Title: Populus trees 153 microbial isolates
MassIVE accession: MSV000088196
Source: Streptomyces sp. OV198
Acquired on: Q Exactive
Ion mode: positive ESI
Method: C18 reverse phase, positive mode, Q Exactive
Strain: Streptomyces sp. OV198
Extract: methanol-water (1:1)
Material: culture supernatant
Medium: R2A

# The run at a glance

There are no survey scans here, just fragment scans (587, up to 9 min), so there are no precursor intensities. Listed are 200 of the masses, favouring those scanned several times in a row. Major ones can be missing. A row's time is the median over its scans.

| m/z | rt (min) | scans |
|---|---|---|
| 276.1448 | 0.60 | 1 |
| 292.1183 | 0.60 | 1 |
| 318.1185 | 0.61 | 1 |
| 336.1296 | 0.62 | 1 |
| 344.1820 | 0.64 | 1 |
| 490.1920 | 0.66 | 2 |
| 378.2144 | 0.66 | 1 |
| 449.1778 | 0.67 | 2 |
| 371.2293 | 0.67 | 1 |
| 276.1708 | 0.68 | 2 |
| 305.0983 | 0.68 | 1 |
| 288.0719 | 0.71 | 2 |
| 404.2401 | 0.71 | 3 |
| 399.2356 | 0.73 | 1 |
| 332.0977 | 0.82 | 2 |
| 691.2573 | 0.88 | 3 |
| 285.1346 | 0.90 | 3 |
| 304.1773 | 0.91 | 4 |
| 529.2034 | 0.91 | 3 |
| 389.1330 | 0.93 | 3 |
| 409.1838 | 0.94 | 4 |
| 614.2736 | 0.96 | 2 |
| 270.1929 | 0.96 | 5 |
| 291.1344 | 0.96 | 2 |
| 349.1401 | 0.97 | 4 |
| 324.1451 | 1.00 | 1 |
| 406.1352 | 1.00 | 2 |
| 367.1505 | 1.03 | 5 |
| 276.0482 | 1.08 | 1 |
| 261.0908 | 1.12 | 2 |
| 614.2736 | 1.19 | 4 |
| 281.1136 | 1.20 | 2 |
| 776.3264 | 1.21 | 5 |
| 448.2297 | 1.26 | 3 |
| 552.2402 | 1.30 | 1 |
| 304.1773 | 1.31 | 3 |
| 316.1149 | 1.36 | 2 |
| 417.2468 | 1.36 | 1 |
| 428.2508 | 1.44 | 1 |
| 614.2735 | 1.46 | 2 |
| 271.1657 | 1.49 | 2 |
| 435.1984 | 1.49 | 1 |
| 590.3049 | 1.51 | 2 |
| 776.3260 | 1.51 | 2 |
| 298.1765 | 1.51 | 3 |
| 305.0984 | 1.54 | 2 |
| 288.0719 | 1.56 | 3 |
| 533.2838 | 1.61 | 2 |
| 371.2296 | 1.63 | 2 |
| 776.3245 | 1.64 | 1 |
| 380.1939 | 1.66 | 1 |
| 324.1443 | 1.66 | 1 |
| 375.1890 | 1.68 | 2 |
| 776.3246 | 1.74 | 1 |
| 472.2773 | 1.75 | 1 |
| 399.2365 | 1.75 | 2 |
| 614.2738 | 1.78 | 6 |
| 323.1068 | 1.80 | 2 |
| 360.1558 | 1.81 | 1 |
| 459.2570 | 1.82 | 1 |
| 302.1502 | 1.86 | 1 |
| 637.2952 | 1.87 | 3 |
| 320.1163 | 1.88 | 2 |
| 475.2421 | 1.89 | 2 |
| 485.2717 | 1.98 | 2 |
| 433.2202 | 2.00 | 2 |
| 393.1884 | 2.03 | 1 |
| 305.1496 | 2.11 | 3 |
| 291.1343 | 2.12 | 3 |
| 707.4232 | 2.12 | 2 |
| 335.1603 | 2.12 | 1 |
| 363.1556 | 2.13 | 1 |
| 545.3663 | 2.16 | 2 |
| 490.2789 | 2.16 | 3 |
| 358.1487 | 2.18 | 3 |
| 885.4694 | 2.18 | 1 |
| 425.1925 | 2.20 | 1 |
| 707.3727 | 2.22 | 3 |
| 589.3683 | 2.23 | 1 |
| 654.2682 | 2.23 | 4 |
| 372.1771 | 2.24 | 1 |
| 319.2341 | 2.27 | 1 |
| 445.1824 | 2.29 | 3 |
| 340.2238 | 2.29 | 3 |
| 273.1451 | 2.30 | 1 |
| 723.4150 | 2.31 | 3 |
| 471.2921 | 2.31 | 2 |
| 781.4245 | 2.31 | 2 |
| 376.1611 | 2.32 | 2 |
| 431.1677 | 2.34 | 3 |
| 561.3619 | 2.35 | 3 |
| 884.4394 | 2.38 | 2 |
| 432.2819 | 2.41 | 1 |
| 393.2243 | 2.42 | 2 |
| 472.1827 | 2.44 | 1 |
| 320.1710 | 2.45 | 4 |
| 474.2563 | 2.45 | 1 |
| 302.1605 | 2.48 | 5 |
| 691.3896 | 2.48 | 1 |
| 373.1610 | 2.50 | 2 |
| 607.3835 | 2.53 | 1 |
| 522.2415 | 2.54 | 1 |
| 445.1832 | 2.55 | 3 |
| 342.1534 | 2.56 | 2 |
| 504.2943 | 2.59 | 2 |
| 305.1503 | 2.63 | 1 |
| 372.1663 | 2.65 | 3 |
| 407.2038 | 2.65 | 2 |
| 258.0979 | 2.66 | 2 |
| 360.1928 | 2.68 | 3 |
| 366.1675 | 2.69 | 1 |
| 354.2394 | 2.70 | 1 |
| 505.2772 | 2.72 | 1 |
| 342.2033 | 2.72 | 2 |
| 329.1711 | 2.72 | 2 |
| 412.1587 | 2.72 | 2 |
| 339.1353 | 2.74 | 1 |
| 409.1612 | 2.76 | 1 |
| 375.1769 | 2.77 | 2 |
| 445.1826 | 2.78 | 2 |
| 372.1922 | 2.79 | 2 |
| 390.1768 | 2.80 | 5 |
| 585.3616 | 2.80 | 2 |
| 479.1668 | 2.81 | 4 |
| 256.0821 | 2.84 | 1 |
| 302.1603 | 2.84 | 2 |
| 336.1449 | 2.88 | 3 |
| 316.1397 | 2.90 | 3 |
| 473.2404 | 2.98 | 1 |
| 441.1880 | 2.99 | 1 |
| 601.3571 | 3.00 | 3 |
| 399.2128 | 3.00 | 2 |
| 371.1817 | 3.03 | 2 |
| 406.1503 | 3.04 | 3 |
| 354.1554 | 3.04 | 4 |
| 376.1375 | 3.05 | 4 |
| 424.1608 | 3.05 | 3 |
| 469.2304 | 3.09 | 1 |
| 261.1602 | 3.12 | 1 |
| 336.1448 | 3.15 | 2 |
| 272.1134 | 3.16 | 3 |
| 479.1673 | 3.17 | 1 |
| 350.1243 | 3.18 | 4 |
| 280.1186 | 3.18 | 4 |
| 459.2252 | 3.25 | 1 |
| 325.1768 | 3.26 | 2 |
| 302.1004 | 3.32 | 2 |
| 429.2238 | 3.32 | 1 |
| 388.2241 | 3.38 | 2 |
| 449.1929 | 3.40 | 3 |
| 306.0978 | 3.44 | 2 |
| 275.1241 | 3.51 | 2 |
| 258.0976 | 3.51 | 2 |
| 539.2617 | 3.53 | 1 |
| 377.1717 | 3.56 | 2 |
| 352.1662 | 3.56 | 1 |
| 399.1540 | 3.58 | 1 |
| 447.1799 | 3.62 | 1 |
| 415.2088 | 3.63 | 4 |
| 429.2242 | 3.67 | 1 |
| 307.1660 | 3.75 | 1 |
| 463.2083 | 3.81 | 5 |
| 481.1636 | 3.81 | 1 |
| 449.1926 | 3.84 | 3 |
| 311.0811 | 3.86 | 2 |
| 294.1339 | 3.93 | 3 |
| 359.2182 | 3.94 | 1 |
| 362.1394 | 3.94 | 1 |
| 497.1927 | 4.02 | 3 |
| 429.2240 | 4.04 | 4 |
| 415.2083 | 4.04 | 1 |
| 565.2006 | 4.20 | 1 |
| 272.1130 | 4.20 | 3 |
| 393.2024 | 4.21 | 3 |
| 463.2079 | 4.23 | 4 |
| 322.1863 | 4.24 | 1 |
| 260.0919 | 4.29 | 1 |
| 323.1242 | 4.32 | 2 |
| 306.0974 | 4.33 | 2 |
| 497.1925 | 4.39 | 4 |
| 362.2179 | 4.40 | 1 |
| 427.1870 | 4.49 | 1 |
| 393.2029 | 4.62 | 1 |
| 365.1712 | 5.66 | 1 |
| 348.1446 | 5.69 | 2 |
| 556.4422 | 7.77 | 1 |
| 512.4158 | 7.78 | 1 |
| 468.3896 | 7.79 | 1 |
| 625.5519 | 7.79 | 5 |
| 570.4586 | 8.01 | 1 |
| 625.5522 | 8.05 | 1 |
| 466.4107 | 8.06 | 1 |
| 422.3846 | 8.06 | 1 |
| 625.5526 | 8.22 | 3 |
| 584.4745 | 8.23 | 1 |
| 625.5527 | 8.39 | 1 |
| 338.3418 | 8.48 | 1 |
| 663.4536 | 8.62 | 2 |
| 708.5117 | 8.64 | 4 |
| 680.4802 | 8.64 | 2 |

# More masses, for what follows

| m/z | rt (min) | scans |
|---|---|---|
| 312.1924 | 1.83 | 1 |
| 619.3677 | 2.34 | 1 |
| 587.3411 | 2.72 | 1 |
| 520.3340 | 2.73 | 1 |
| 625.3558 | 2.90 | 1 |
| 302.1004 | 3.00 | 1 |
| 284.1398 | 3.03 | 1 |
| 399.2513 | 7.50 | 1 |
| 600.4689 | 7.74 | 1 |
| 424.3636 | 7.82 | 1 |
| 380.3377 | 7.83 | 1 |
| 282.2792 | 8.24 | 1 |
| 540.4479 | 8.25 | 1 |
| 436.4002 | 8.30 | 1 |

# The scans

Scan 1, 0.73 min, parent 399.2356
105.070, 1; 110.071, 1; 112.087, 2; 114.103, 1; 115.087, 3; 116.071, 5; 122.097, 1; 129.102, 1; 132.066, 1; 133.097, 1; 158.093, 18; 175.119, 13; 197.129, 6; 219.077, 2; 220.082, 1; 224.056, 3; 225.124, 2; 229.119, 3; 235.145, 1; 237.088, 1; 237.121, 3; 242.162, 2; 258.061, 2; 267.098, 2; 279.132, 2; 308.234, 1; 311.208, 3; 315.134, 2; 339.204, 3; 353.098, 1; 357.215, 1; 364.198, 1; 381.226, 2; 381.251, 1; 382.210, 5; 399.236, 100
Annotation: [M+H]+ of C17H30N6O5; a weak lead is CC(C)CC(NC(=O)C1CCC(=O)N1)C(=O)NC(CCCN=C(N)N)C(=O)O or something close to it.
Candidates for C17H30N6O5 [M+H]+, with the chance of each:
- CC(C)CC(NC(=O)C1CCC(=O)N1)C(=O)NC(CCCN=C(N)N)C(=O)O 0.14
- not listed 0.86
Peaks:
- 399.236: C17H31N6O5+ (precursor)
- 382.210: C17H28N5O5+ (loss of NH3)
- 381.226: C17H29N6O4+ (loss of H2O)
- 364.198: C17H26N5O4+ (loss of H2O + NH3)
- 357.215: C16H29N4O5+ (loss of CH2N2)
- 339.204: C16H27N4O4+ (loss of CH4N2O)
- 311.208: C15H27N4O3+ (loss of C2H4N2O2)
- 267.098: C12H15N2O5+ (loss of C5H16N4)
- 242.162: C10H20N5O2+ (loss of C7H11NO3)
- 237.121: C10H15N5O2+•
- 237.088: C11H13N2O4+ (loss of C6H18N4O)
- 235.145: C13H19N2O2+ (loss of C4H12N4O3)
- 229.119: C10H17N2O4+ (loss of C7H14N4O)
- 225.124: C11H17N2O3+ (loss of C6H14N4O2)
- 224.056: C10H10NO5+ (loss of C7H21N5)
- 219.077: C11H11N2O3+
- 197.129: C10H17N2O2+
- 175.119: C6H15N4O2+
- 158.093: C6H12N3O2+
- 133.097: C5H13N2O2+
- 132.066: C5H10NO3+
- 129.102: C6H13N2O+
- 122.097: C8H12N+
- 116.071: C5H10NO2+
- 115.087: C5H11N2O+
- 114.103: C5H12N3+
- 112.087: C5H10N3+
- 110.071: C5H8N3+
- 105.070: C8H9+

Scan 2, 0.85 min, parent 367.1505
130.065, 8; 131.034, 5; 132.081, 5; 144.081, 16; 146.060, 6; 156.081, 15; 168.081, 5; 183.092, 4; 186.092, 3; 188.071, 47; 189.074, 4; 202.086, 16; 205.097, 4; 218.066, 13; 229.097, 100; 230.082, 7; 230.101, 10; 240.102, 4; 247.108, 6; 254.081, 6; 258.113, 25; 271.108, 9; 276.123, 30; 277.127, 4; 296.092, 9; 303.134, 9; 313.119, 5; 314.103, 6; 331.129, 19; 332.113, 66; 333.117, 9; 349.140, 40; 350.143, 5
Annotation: [M+H]+ of C17H22N2O7; probably 1-beta-D-Glucopyranosyl-L-tryptophan, NC(Cc1cn(C2OC(CO)C(O)C(O)C2O)c2ccccc12)C(=O)O or a near isomer.
Peaks:
- 349.140: C17H21N2O6+ (loss of H2O)
- 332.113: C17H18NO6+ (loss of H2O + NH3)
- 331.129: C17H19N2O5+ (loss of 2 H2O)
- 314.103: C17H16NO5+ (loss of 2 H2O + NH3)
- 313.119: C17H17N2O4+ (loss of 3 H2O)
- 303.134: C16H19N2O4+ (loss of CH2O2 + H2O)
- 296.092: C17H14NO4+
- 276.123: C15H18NO4+ (loss of C2H5NO3)
- 271.108: C15H15N2O3+
- 258.113: C15H16NO3+ (loss of C2H7NO4)
- 254.081: C15H12NO3+
- 247.108: C13H15N2O3+ (loss of C4H8O4)
- 240.102: C15H14NO2+
- 230.082: C13H12NO3+ (loss of C4H11NO4)
- 229.097: C13H13N2O2+ (loss of C4H10O5)
- 218.066: C8H12NO6+ (loss of C9H11NO)
- 205.097: C11H13N2O2+ (loss of C6H10O5)
- 202.086: C12H12NO2+ (loss of C5H11NO5)
- 188.071: C11H10NO2+ (loss of C6H13NO5)
- 183.092: C12H11N2+ (loss of C5H12O7)
- 168.081: C12H10N+ (loss of C5H13NO7)
- 156.081: C11H10N+
- 146.060: C9H8NO+
- 144.081: C10H10N+
- 132.081: C9H10N+
- 131.034: C5H7O4+
- 130.065: C9H8N+

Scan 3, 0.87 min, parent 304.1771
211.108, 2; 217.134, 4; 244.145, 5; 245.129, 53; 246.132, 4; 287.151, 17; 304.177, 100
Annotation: [M+H]+ of C15H21N5O2; a weak lead is N=C(N)NCCCC1NC(=O)C(Cc2ccccc2)NC1=O or something close to it. Class: Carboxylic acids and derivatives.
Peaks:
- 304.177: C15H22N5O2+ (precursor)
- 287.151: C15H19N4O2+ (loss of NH3)
- 245.129: C14H17N2O2+ (loss of CH5N3)
- 244.145: C14H18N3O+ (loss of CH4N2O)
- 217.134: C13H17N2O+ (loss of C2H5N3O)

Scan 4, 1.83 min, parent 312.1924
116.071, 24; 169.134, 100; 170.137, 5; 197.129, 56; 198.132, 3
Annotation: [M+H]+ of C15H25N3O4; a weak lead is Pro-Val-Pro, CC(C)C(NC(=O)C1CCCN1)C(=O)N1CCCC1C(=O)O or something close to it.
Candidates for C15H25N3O4 [M+H]+, with the chance of each:
- Pro-Val-Pro, CC(C)C(NC(=O)C1CCCN1)C(=O)N1CCCC1C(=O)O 0.30
- Val-pro-pro, CC(C)C(N)C(=O)N1CCCC1C(=O)N1CCCC1C(=O)O 0.11
- not listed 0.59
Peaks:
- 197.129: C10H17N2O2+ (loss of C5H9NO2)
- 169.134: C9H17N2O+ (loss of C6H9NO3)
- 116.071: C5H10NO2+ (loss of C10H16N2O2)

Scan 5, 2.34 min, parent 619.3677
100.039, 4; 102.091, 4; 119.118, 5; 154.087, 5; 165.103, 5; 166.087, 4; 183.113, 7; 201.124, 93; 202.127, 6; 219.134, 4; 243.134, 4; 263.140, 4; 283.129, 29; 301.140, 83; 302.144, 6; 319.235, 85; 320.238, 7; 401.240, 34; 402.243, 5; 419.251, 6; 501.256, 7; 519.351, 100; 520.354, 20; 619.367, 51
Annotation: [M+H]+ of C27H50N6O10. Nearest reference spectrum Desferrioxamine G1, NCCCCCN(O)C(=O)CCC(=O)NCCCCCN(O)C(=O)CCC(=O)NCCCCCN(O)C(=O)CCC(=O)O; the fit is partial, so an isomer is as likely.
Peaks:
- 619.367: C27H51N6O10+ (precursor)
- 519.351: C23H47N6O7+ (loss of C4H4O3)
- 401.240: C18H33N4O6+
- 319.235: C14H31N4O4+
- 201.124: C9H17N2O3+

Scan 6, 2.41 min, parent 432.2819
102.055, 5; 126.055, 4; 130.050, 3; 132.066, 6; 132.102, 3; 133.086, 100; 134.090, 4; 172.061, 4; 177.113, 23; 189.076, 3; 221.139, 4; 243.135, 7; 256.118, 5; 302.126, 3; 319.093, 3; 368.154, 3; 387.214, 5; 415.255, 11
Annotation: [M+NH4]+ of C18H38O10; probably Nonaethylene glycol, OCCOCCOCCOCCOCCOCCOCCOCCOCCO or a near isomer.
Candidates for C18H38O10 [M+NH4]+, with the chance of each:
- Nonaethylene glycol, OCCOCCOCCOCCOCCOCCOCCOCCOCCO 0.36
- not listed 0.64
Peaks:
- 415.255: C18H39O10+ (loss of NH3)
- 177.113: C8H17O4+
- 133.086: C6H13O3+

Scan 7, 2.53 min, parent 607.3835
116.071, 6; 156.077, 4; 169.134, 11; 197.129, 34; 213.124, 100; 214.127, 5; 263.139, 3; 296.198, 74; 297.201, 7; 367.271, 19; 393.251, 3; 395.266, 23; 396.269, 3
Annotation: [M+H]+ of C30H50N6O7; a weak lead is CC(C)C(NC(=O)C1CCCN1)C(=O)NC(C(=O)NC(C(=O)N1CCCC1C(=O)N1CCCC1C(=O)O)C(C)C)C(C)C or something close to it.
Peaks:
- 395.266: C20H35N4O4+
- 367.271: C19H35N4O3+
- 296.198: C15H26N3O3+
- 213.124: C10H17N2O3+
- 197.129: C10H17N2O2+
- 169.134: C9H17N2O+
- 116.071: C5H10NO2+

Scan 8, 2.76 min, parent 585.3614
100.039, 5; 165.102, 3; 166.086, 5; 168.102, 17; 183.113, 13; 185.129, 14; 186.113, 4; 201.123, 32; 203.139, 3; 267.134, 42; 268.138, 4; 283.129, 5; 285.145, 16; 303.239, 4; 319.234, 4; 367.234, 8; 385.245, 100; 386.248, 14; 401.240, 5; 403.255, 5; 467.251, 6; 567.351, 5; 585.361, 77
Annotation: Putatively dehydroxynocardamine (C27H48N6O8, [M+H]+): O=C1CCC(=O)NCCCCCN(O)C(=O)CCC(=O)NCCCCCN(O)C(=O)CCC(=O)NCCCCCN1.
Peaks:
- 585.361: C27H49N6O8+ (precursor)
- 467.251: C22H35N4O7+ (loss of C5H14N2O)
- 403.255: C18H35N4O6+ (loss of C9H14N2O2)
- 401.240: C18H33N4O6+ (loss of C9H16N2O2)
- 385.245: C18H33N4O5+
- 319.234: C14H31N4O4+
- 303.239: C14H31N4O3+
- 285.145: C13H21N2O5+
- 283.129: C13H19N2O5+
- 267.134: C13H19N2O4+
- 203.139: C9H19N2O3+
- 201.123: C9H17N2O3+
- 186.113: C9H16NO3+
- 185.129: C9H17N2O2+
- 183.113: C9H15N2O2+
- 168.102: C9H14NO2+
- 166.086: C9H12NO2+
- 165.102: C9H13N2O+
- 100.039: C4H6NO2+

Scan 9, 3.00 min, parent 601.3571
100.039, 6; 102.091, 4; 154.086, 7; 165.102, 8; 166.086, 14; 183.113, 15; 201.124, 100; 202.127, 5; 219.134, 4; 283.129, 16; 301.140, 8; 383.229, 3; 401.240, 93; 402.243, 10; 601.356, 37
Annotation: C27H48N6O9, seen as [M+H]+. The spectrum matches deferrioxamine E, O=C1CCC(=O)N(O)CCCCCNC(=O)CCC(=O)N(O)CCCCCNC(=O)CCC(=O)N(O)CCCCCN1 (MSI level 2).
Peaks:
- 601.356: C27H49N6O9+ (precursor)
- 401.240: C18H33N4O6+
- 301.140: C13H21N2O6+
- 283.129: C13H19N2O5+
- 219.134: C9H19N2O4+
- 201.124: C9H17N2O3+
- 183.113: C9H15N2O2+
- 166.086: C9H12NO2+
- 165.102: C9H13N2O+
- 154.086: C8H12NO2+
- 102.091: C5H12NO+
- 100.039: C4H6NO2+

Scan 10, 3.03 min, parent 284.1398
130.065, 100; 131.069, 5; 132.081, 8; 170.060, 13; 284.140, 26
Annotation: [M+H]+ of cyclo(L-Trp-L-Pro) (C16H17N3O2); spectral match. O=C1NC(Cc2c[nH]c3ccccc23)C(=O)N2CCCC12.
Peaks:
- 284.140: C16H18N3O2+ (precursor)
- 170.060: C11H8NO+ (loss of C5H10N2O)
- 132.081: C9H10N+ (loss of C7H8N2O2)
- 130.065: C9H8N+ indolylmethyl (quinolinium)

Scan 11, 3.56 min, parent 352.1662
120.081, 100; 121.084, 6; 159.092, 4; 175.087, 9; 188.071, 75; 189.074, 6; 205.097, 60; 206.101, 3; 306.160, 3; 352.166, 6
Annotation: H-phe-trp-oh, C20H21N3O3, [M+H]+, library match (level 2). SMILES [nH]1cc(CC(NC(=O)C(N)Cc2ccccc2)C(=O)O)c2ccccc12.
Peaks:
- 352.166: C20H22N3O3+ (precursor)
- 306.160: C19H20N3O+ (loss of CH2O2)
- 205.097: C11H13N2O2+ (loss of C9H9NO)
- 188.071: C11H10NO2+ (loss of C9H12N2O)
- 175.087: C10H11N2O+ (loss of C10H11NO2)
- 159.092: C10H11N2+ tryptophan immonium
- 120.081: C8H10N+ phenylalanine immonium

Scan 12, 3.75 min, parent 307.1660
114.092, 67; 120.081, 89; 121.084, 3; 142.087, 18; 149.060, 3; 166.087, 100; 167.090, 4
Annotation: [M+H]+ of C16H22N2O4; a weak lead is Acetyl-valyl-phenylalanine, CC(=O)NC(C(=O)NC(Cc1ccccc1)C(=O)O)C(C)C or something close to it. Class: Carboxylic acids and derivatives.
Peaks:
- 166.087: C9H12NO2+ (loss of C7H11NO2)
- 142.087: C7H12NO2+ (loss of C9H11NO2)
- 120.081: C8H10N+ (loss of C8H13NO4)
- 114.092: C6H12NO+ (loss of C10H11NO3)

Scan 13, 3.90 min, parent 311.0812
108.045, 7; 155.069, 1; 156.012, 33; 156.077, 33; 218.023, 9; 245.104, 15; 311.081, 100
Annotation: [M+H]+ of Sulfadimethoxine (C12H14N4O4S); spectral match. COc1cc(NS(=O)(=O)c2ccc(N)cc2)nc(OC)n1.
Peaks:
- 311.081: C12H15N4O4S+ (precursor)
- 245.104: C12H13N4O2+ (loss of H2O2S)
- 218.023: C6H8N3O4S+ (loss of C6H7N)
- 156.077: C6H10N3O2+ (loss of C6H5NO2S)
- 156.012: C6H6NO2S+ (loss of C6H9N3O2)
- 108.045: C6H6NO+

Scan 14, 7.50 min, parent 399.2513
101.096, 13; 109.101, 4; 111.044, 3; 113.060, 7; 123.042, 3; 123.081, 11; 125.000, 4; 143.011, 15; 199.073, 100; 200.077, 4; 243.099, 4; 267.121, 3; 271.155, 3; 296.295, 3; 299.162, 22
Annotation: [M+H]+ of C18H39O7P. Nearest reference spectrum Tri(butoxyethyl)phosphate, CCCCOCCOP(=O)(OCCOCCCC)OCCOCCCC; the fit is partial, so an isomer is as likely.
Peaks:
- 299.162: C12H28O6P+ (loss of C6H12O)
- 243.099: C8H20O6P+ (loss of C10H20O)
- 199.073: C6H16O5P+
- 143.011: C2H8O5P+
- 125.000: C2H6O4P+

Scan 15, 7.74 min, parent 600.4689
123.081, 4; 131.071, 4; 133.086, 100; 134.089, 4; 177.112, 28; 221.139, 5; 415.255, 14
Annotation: [M+NH4]+ of C30H62O10; probably Polidocanol, CCCCCCCCCCCCOCCOCCOCCOCCOCCOCCOCCOCCOCCO or a near isomer.
Peaks:
- 415.255: C18H39O10+ (loss of C12H27N)
- 221.139: C10H21O5+
- 177.112: C8H17O4+
- 133.086: C6H13O3+

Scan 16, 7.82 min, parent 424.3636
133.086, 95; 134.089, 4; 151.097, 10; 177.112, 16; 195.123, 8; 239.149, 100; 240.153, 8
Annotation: [M+NH4]+ of C22H46O6; probably Laureth-5, CCCCCCCCCCCCOCCOCCOCCOCCOCCO or a near isomer. Class: Organooxygen compounds.
Candidates for C22H46O6 [M+NH4]+, with the chance of each:
- Laureth-5, CCCCCCCCCCCCOCCOCCOCCOCCOCCO 0.44
- CCCCCCCCCCC(C)OCCOCCOCCOCCOCCO 0.17
- CCCCCCCCCC(CC)OCCOCCOCCOCCOCCO 0.04
- CCCCCCCC(CCCC)OCCOCCOCCOCCOCCO 0.03
- not listed 0.32
Peaks:
- 239.149: C10H23O6+ (loss of C12H27N)
- 195.123: C8H19O5+
- 151.097: C6H15O4+

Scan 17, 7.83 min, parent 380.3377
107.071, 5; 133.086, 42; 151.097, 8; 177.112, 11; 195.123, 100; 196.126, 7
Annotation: [M+NH4]+ of C20H42O5; a weak lead is 3,6,9,12-Tetraoxatetracosan-1-ol, CCCCCCCCCCCCOCCOCCOCCOCCO or something close to it. Class: Organooxygen compounds.
Peaks:
- 195.123: C8H19O5+ (loss of C12H27N)
- 151.097: C6H15O4+
- 107.071: C4H11O3+

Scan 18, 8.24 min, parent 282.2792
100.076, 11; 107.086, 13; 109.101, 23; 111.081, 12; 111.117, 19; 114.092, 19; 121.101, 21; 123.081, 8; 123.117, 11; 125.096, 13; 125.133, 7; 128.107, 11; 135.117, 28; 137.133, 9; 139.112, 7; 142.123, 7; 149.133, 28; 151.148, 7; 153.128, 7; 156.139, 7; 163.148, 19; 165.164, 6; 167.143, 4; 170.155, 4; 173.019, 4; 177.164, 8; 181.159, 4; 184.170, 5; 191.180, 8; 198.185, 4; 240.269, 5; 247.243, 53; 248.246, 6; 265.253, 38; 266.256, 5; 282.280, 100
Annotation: A weak lead: FA 18:1 amide, C18H35NO, [M+H]+.
Peaks:
- 282.280: C18H36NO+ (precursor)
- 265.253: C18H33O+ (loss of NH3)
- 247.243: C18H31+ (loss of H2O + NH3)
- 240.269: C16H34N+ (loss of C2H2O)
- 198.185: C12H24NO+ (loss of C6H12)
- 184.170: C11H22NO+ (loss of C7H14)
- 181.159: C12H21O+ (loss of C6H15N)
- 170.155: C10H20NO+ (loss of C8H16)
- 167.143: C11H19O+ (loss of C7H17N)
- 165.164: C12H21+ (loss of C6H15NO)
- 156.139: C9H18NO+ (loss of C9H18)
- 153.128: C10H17O+ (loss of C8H19N)
- 151.148: C11H19+ (loss of C7H17NO)
- 149.133: C11H17+
- 142.123: C8H16NO+ (loss of C10H20)
- 139.112: C9H15O+ (loss of C9H21N)
- 137.133: C10H17+ (loss of C8H19NO)
- 135.117: C10H15+
- 128.107: C7H14NO+ (loss of C11H22)
- 125.133: C9H17+ (loss of C9H19NO)
- 125.096: C8H13O+ (loss of C10H23N)
- 123.117: C9H15+ (loss of C9H21NO)
- 123.081: C8H11O+
- 121.101: C9H13+
- 114.092: C6H12NO+ (loss of C12H24)
- 111.117: C8H15+ (loss of C10H21NO)
- 111.081: C7H11O+ (loss of C11H25N)
- 109.101: C8H13+ (loss of C10H23NO)
- 107.086: C8H11+
- 100.076: C5H10NO+ (loss of C13H26)

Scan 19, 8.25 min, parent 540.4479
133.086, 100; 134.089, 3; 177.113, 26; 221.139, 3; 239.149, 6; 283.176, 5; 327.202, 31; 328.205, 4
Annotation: [M+NH4]+ of C28H58O8; a weak lead is CCCCCCCCCCCCCCOCCOCCOCCOCCOCCOCCOCCO or something close to it.
Peaks:
- 327.202: C14H31O8+
- 283.176: C12H27O7+
- 239.149: C10H23O6+

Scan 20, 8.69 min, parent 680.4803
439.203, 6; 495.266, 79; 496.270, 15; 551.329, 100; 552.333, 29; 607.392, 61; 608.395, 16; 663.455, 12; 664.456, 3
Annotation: Likely Tris(2,4-di-tert-butylphenyl)phosphate, CC(C)(C)c1ccc(OP(=O)(Oc2ccc(C(C)(C)C)cc2C(C)(C)C)Oc2ccc(C(C)(C)C)cc2C(C)(C)C)c(C(C)(C)C)c1 (C42H63O4P, [M+NH4]+).
Candidates for C42H63O4P [M+NH4]+, with the chance of each:
- Tris(2,4-di-tert-butylphenyl)phosphate, CC(C)(C)c1ccc(OP(=O)(Oc2ccc(C(C)(C)C)cc2C(C)(C)C)Oc2ccc(C(C)(C)C)cc2C(C)(C)C)c(C(C)(C)C)c1 0.80
- not listed 0.20
Peaks:
- 663.455: C42H64O4P+ (loss of NH3)
- 607.392: C38H56O4P+ (loss of C4H11N)
- 551.329: C34H48O4P+ (loss of C8H19N)
- 495.266: C30H40O4P+ (loss of C12H27N)
- 439.203: C26H32O4P+

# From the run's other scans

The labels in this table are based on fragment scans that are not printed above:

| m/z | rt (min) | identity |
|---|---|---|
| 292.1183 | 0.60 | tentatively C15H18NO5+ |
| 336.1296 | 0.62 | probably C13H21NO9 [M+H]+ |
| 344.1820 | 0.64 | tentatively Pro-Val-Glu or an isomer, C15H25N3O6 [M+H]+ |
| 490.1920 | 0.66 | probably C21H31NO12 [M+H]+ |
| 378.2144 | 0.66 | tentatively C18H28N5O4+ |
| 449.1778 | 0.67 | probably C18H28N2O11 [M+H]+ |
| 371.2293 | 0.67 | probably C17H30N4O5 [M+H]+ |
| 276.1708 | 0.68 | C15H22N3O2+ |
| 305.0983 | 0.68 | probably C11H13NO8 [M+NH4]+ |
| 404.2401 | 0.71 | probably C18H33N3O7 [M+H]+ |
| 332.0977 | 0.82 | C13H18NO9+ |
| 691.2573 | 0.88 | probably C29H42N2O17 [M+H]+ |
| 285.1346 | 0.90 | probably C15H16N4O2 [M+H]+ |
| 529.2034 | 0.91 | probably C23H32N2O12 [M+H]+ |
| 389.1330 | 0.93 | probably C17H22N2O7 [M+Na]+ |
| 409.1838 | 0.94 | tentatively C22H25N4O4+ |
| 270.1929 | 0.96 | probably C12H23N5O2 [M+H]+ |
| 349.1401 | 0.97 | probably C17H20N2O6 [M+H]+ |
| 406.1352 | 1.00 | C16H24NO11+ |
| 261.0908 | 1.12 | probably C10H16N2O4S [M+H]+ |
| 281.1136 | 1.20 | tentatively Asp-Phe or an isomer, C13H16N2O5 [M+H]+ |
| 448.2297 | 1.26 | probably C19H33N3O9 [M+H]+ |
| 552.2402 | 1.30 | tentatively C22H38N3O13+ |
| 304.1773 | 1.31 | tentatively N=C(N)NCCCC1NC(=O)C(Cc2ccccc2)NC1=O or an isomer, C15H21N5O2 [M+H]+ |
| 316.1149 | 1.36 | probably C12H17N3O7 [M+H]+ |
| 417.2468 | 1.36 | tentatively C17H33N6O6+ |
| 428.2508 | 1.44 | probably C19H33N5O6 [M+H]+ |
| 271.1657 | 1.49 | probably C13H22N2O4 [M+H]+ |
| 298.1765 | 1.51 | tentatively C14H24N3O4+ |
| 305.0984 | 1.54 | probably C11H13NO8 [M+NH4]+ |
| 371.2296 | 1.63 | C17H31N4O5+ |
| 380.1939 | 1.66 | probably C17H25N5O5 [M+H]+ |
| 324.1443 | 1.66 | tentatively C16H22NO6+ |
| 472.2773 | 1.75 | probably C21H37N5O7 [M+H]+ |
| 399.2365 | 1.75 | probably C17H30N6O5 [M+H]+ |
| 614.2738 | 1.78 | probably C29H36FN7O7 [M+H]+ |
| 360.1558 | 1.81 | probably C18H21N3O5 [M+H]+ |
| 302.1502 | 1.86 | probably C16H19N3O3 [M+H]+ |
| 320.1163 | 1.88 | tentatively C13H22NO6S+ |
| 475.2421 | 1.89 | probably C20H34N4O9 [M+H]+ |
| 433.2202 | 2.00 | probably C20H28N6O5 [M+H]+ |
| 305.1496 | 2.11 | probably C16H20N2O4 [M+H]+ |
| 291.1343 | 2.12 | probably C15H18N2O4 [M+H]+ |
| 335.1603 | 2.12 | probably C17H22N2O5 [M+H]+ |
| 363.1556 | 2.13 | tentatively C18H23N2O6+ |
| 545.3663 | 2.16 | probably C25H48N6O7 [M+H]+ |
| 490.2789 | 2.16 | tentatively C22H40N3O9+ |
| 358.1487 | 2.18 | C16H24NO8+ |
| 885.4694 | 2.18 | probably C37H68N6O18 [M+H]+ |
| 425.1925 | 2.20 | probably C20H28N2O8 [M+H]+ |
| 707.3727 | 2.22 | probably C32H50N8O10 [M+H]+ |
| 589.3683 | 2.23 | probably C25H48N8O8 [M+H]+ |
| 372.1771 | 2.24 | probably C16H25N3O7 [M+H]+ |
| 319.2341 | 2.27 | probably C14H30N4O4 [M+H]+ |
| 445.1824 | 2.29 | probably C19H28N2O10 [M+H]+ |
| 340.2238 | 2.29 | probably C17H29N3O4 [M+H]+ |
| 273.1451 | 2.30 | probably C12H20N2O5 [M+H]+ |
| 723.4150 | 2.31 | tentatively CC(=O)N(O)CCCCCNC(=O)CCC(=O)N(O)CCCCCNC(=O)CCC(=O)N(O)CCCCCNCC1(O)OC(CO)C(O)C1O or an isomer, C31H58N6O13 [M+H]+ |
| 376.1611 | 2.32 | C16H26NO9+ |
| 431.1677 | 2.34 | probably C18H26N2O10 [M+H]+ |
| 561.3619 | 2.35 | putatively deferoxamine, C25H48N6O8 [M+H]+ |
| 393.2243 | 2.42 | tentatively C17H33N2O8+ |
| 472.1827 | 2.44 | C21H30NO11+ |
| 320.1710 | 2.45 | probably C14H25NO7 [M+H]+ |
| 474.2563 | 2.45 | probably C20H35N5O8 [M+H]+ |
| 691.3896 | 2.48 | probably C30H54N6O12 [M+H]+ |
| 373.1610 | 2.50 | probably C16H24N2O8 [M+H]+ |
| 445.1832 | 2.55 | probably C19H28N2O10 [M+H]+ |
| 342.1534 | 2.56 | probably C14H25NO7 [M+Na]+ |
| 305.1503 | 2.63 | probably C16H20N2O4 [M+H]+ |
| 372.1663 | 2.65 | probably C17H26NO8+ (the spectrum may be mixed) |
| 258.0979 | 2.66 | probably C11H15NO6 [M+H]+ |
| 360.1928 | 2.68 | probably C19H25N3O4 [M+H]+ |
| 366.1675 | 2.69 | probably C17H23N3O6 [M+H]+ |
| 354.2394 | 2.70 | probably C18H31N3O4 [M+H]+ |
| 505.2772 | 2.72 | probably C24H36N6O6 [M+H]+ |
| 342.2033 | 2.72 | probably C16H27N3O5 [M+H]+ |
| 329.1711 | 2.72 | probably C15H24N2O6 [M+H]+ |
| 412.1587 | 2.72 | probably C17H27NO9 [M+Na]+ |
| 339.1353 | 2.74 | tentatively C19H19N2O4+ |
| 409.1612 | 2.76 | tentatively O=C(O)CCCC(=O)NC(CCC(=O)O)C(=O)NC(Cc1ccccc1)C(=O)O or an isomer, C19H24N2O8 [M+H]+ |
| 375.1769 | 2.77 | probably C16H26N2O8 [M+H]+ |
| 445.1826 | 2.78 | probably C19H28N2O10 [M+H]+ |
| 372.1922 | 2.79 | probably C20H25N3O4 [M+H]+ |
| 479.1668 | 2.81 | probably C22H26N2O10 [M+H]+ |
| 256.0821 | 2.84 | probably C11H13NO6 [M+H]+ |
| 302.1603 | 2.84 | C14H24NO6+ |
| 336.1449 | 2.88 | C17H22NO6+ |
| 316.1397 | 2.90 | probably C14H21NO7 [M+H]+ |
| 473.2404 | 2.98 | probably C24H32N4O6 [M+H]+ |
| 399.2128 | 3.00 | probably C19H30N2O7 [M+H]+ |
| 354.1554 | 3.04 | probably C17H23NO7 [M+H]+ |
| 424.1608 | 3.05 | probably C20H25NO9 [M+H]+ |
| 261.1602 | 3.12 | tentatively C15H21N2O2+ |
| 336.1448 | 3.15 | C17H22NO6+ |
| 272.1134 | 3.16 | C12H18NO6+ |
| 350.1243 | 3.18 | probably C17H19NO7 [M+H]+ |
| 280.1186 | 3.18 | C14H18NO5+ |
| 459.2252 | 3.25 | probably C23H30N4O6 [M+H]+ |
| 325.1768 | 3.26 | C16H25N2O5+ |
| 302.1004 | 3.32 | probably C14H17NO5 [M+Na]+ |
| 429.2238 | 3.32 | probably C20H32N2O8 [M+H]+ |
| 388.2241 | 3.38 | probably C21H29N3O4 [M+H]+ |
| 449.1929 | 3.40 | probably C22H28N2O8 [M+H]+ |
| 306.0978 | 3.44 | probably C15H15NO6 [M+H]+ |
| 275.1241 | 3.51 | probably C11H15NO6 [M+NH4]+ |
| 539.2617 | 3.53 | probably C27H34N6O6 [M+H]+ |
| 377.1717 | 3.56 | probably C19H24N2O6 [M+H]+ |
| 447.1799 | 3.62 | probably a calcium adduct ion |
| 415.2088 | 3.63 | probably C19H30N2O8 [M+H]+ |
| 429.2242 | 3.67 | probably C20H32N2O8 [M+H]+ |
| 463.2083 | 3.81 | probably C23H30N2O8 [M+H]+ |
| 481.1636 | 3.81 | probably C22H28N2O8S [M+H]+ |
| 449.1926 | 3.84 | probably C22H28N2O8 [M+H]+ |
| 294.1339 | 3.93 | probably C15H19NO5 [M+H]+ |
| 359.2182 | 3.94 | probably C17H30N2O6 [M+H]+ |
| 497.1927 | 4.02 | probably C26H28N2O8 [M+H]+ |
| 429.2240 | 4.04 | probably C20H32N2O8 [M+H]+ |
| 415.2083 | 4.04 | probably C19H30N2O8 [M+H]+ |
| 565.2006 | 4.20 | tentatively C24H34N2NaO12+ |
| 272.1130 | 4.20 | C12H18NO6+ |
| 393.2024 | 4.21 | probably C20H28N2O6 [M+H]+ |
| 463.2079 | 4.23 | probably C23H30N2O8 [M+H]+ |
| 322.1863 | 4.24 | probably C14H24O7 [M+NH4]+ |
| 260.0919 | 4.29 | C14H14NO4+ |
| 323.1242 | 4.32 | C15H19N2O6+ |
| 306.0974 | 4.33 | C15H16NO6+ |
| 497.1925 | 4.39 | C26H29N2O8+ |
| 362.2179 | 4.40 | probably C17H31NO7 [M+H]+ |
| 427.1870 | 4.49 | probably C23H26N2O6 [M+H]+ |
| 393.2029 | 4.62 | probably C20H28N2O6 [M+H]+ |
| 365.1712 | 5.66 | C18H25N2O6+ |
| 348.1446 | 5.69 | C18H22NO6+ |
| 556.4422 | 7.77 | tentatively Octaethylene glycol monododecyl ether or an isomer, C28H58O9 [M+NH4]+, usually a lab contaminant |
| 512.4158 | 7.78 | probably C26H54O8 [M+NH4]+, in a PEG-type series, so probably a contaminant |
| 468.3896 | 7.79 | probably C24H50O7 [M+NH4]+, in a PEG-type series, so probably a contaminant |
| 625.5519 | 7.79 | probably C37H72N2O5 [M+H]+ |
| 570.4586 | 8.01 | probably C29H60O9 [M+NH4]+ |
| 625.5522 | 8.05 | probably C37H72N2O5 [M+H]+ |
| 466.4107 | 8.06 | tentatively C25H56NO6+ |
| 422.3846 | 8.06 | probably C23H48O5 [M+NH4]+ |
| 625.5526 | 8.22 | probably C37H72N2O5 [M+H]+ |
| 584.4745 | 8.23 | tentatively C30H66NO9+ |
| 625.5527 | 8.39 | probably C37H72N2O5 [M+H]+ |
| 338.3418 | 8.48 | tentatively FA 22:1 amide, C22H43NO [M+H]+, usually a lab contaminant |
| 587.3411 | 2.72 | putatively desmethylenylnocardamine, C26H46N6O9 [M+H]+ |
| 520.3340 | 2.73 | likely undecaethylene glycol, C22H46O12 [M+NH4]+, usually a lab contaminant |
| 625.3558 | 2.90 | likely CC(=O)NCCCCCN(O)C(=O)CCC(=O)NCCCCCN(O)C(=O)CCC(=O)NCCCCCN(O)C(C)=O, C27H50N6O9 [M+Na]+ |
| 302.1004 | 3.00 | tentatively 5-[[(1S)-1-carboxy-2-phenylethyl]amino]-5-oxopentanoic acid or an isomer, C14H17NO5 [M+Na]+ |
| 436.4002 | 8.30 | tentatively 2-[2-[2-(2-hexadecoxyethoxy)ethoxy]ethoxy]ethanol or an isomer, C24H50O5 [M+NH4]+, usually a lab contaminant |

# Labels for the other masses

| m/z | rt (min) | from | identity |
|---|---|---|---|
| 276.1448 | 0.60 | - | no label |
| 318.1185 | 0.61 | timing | probably [M+H-H2O]+ of the molecule that gives 336.1296 (C13H21NO9) |
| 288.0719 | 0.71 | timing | probably [M+H]+ of the molecule that gives 305.0983 (C11H13NO8) |
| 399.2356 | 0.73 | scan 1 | tentatively CC(C)CC(NC(=O)C1CCC(=O)N1)C(=O)NC(CCCN=C(N)N)C(=O)O or an isomer, C17H30N6O5 [M+H]+ |
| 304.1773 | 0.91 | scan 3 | tentatively N=C(N)NCCCC1NC(=O)C(Cc2ccccc2)NC1=O or an isomer, C15H21N5O2 [M+H]+ |
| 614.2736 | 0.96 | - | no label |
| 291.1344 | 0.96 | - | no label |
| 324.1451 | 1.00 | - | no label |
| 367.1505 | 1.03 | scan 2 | likely 1-beta-D-Glucopyranosyl-L-tryptophan or an isomer, C17H22N2O7 [M+H]+ |
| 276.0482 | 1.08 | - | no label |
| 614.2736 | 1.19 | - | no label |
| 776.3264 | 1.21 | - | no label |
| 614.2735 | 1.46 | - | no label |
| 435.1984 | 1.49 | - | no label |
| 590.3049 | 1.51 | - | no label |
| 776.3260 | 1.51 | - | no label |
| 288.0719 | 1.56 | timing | probably [M+H]+ of the molecule that gives 305.0984 (C11H13NO8) |
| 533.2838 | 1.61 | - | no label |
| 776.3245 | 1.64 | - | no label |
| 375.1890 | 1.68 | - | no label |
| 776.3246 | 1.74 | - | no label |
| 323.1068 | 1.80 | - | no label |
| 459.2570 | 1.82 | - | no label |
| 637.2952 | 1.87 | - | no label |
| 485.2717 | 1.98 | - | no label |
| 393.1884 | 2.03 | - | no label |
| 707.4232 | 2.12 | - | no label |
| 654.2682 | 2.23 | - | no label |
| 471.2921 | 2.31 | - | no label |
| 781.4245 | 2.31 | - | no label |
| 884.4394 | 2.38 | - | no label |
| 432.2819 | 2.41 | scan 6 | likely Nonaethylene glycol or an isomer, C18H38O10 [M+NH4]+, usually a lab contaminant |
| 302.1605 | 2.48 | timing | probably [M+H-H2O]+ of the molecule that gives 320.1710 (C14H25NO7) |
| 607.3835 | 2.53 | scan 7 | tentatively CC(C)C(NC(=O)C1CCCN1)C(=O)NC(C(=O)NC(C(=O)N1CCCC1C(=O)N1CCCC1C(=O)O)C(C)C)C(C)C or an isomer, C30H50N6O7 [M+H]+ |
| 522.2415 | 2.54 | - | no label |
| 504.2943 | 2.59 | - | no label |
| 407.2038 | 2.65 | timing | probably [M+NH4]+ of the molecule that gives 412.1587 (C17H27NO9) |
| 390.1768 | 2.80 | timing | probably [M+H]+ of the molecule that gives 412.1587 (C17H27NO9) |
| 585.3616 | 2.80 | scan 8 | putatively dehydroxynocardamine, C27H48N6O8 [M+H]+ |
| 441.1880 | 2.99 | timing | probably [M+NH4]+ of the molecule that gives 424.1608 (C20H25NO9) |
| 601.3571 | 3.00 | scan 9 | putatively deferrioxamine E, C27H48N6O9 [M+H]+ |
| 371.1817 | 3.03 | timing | probably [M+NH4]+ of the molecule that gives 354.1554 (C17H23NO7) |
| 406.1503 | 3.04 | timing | probably [M+H-H2O]+ of the molecule that gives 424.1608 (C20H25NO9) |
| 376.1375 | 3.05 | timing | probably [M+Na]+ of the molecule that gives 354.1554 (C17H23NO7) |
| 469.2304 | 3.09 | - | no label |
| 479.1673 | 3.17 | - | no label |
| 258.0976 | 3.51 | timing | probably [M+H]+ of the molecule that gives 275.1241 (C11H15NO6) |
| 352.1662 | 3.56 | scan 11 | putatively H-phe-trp-oh, C20H21N3O3 [M+H]+ |
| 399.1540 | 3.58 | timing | probably [M+Na]+ of the molecule that gives 377.1717 (C19H24N2O6) |
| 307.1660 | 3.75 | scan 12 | tentatively Acetyl-valyl-phenylalanine or an isomer, C16H22N2O4 [M+H]+ |
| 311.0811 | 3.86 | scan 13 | putatively Sulfadimethoxine, C12H14N4O4S [M+H]+, often an added standard |
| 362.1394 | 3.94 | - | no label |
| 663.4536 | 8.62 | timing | probably [M+H]+ of the molecule that gives 680.4802 (likely Tris(2,4-di-tert-butylphenyl)phosphate), usually a lab contaminant |
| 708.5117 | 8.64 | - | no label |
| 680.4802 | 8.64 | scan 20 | likely Tris(2,4-di-tert-butylphenyl)phosphate, C42H63O4P [M+NH4]+, usually a lab contaminant |
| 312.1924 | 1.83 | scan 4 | tentatively Pro-Val-Pro or an isomer, C15H25N3O4 [M+H]+ |
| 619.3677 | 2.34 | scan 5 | tentatively Desferrioxamine G1 or an isomer, C27H50N6O10 [M+H]+ |
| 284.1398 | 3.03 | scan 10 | putatively cyclo(L-Trp-L-Pro), C16H17N3O2 [M+H]+ |
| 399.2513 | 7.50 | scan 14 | tentatively Tri(butoxyethyl)phosphate or an isomer, C18H39O7P [M+H]+, usually a lab contaminant |
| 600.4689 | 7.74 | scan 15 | likely Polidocanol or an isomer, C30H62O10 [M+NH4]+, usually a lab contaminant |
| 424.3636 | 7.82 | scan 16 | likely Laureth-5 or an isomer, C22H46O6 [M+NH4]+, usually a lab contaminant |
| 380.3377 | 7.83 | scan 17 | tentatively 3,6,9,12-Tetraoxatetracosan-1-ol or an isomer, C20H42O5 [M+NH4]+, usually a lab contaminant |
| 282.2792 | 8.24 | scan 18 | tentatively FA 18:1 amide, C18H35NO [M+H]+, usually a lab contaminant |
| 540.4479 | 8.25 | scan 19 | tentatively CCCCCCCCCCCCCCOCCOCCOCCOCCOCCOCCOCCO or an isomer, C28H58O8 [M+NH4]+, usually a lab contaminant |

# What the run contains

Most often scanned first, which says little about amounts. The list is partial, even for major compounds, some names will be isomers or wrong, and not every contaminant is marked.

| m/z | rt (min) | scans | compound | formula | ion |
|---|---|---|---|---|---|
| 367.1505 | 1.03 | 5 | likely 1-beta-D-Glucopyranosyl-L-tryptophan or an isomer | C17H22N2O7 | [M+H]+ |
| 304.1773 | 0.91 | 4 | tentatively N=C(N)NCCCC1NC(=O)C(Cc2ccccc2)NC1=O or an isomer | C15H21N5O2 | [M+H]+ |
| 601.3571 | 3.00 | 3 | putatively deferrioxamine E | C27H48N6O9 | [M+H]+ |
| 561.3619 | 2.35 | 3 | putatively deferoxamine | C25H48N6O8 | [M+H]+ |
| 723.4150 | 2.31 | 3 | tentatively CC(=O)N(O)CCCCCNC(=O)CCC(=O)N(O)CCCCCNC(=O)CCC(=O)N(O)CCCCCNCC1(O)OC(CO)C(O)C1O or an isomer | C31H58N6O13 | [M+H]+ |
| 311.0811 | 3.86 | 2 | putatively Sulfadimethoxine, often an added standard | C12H14N4O4S | [M+H]+ |
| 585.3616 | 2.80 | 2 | putatively dehydroxynocardamine | C27H48N6O8 | [M+H]+ |
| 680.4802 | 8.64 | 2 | likely Tris(2,4-di-tert-butylphenyl)phosphate, usually a lab contaminant | C42H63O4P | [M+NH4]+ |
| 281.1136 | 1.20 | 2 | tentatively Asp-Phe or an isomer | C13H16N2O5 | [M+H]+ |
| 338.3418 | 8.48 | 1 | tentatively FA 22:1 amide, usually a lab contaminant | C22H43NO | [M+H]+ |
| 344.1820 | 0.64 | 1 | tentatively Pro-Val-Glu or an isomer | C15H25N3O6 | [M+H]+ |
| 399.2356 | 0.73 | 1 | tentatively CC(C)CC(NC(=O)C1CCC(=O)N1)C(=O)NC(CCCN=C(N)N)C(=O)O or an isomer | C17H30N6O5 | [M+H]+ |
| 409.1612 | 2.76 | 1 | tentatively O=C(O)CCCC(=O)NC(CCC(=O)O)C(=O)NC(Cc1ccccc1)C(=O)O or an isomer | C19H24N2O8 | [M+H]+ |
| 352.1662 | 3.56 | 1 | putatively H-phe-trp-oh | C20H21N3O3 | [M+H]+ |
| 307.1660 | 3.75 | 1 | tentatively Acetyl-valyl-phenylalanine or an isomer | C16H22N2O4 | [M+H]+ |
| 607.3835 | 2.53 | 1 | tentatively CC(C)C(NC(=O)C1CCCN1)C(=O)NC(C(=O)NC(C(=O)N1CCCC1C(=O)N1CCCC1C(=O)O)C(C)C)C(C)C or an isomer | C30H50N6O7 | [M+H]+ |
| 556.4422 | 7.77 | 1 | tentatively Octaethylene glycol monododecyl ether or an isomer, usually a lab contaminant | C28H58O9 | [M+NH4]+ |
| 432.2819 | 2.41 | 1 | likely Nonaethylene glycol or an isomer, usually a lab contaminant | C18H38O10 | [M+NH4]+ |
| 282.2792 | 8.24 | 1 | tentatively FA 18:1 amide, usually a lab contaminant | C18H35NO | [M+H]+ |
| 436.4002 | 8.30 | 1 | tentatively 2-[2-[2-(2-hexadecoxyethoxy)ethoxy]ethoxy]ethanol or an isomer, usually a lab contaminant | C24H50O5 | [M+NH4]+ |
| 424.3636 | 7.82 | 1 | likely Laureth-5 or an isomer, usually a lab contaminant | C22H46O6 | [M+NH4]+ |
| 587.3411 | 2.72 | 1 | putatively desmethylenylnocardamine | C26H46N6O9 | [M+H]+ |
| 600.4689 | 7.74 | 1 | likely Polidocanol or an isomer, usually a lab contaminant | C30H62O10 | [M+NH4]+ |
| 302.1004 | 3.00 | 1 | tentatively 5-[[(1S)-1-carboxy-2-phenylethyl]amino]-5-oxopentanoic acid or an isomer | C14H17NO5 | [M+Na]+ |
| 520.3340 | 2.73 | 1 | likely undecaethylene glycol, usually a lab contaminant | C22H46O12 | [M+NH4]+ |
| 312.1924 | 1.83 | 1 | tentatively Pro-Val-Pro or an isomer | C15H25N3O4 | [M+H]+ |
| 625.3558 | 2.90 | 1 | likely CC(=O)NCCCCCN(O)C(=O)CCC(=O)NCCCCCN(O)C(=O)CCC(=O)NCCCCCN(O)C(C)=O | C27H50N6O9 | [M+Na]+ |
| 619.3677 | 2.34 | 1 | tentatively Desferrioxamine G1 or an isomer | C27H50N6O10 | [M+H]+ |
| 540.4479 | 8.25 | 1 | tentatively CCCCCCCCCCCCCCOCCOCCOCCOCCOCCOCCOCCO or an isomer, usually a lab contaminant | C28H58O8 | [M+NH4]+ |
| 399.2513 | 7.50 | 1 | tentatively Tri(butoxyethyl)phosphate or an isomer, usually a lab contaminant | C18H39O7P | [M+H]+ |
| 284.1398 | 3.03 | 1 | putatively cyclo(L-Trp-L-Pro) | C16H17N3O2 | [M+H]+ |
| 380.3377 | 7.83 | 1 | tentatively 3,6,9,12-Tetraoxatetracosan-1-ol or an isomer, usually a lab contaminant | C20H42O5 | [M+NH4]+ |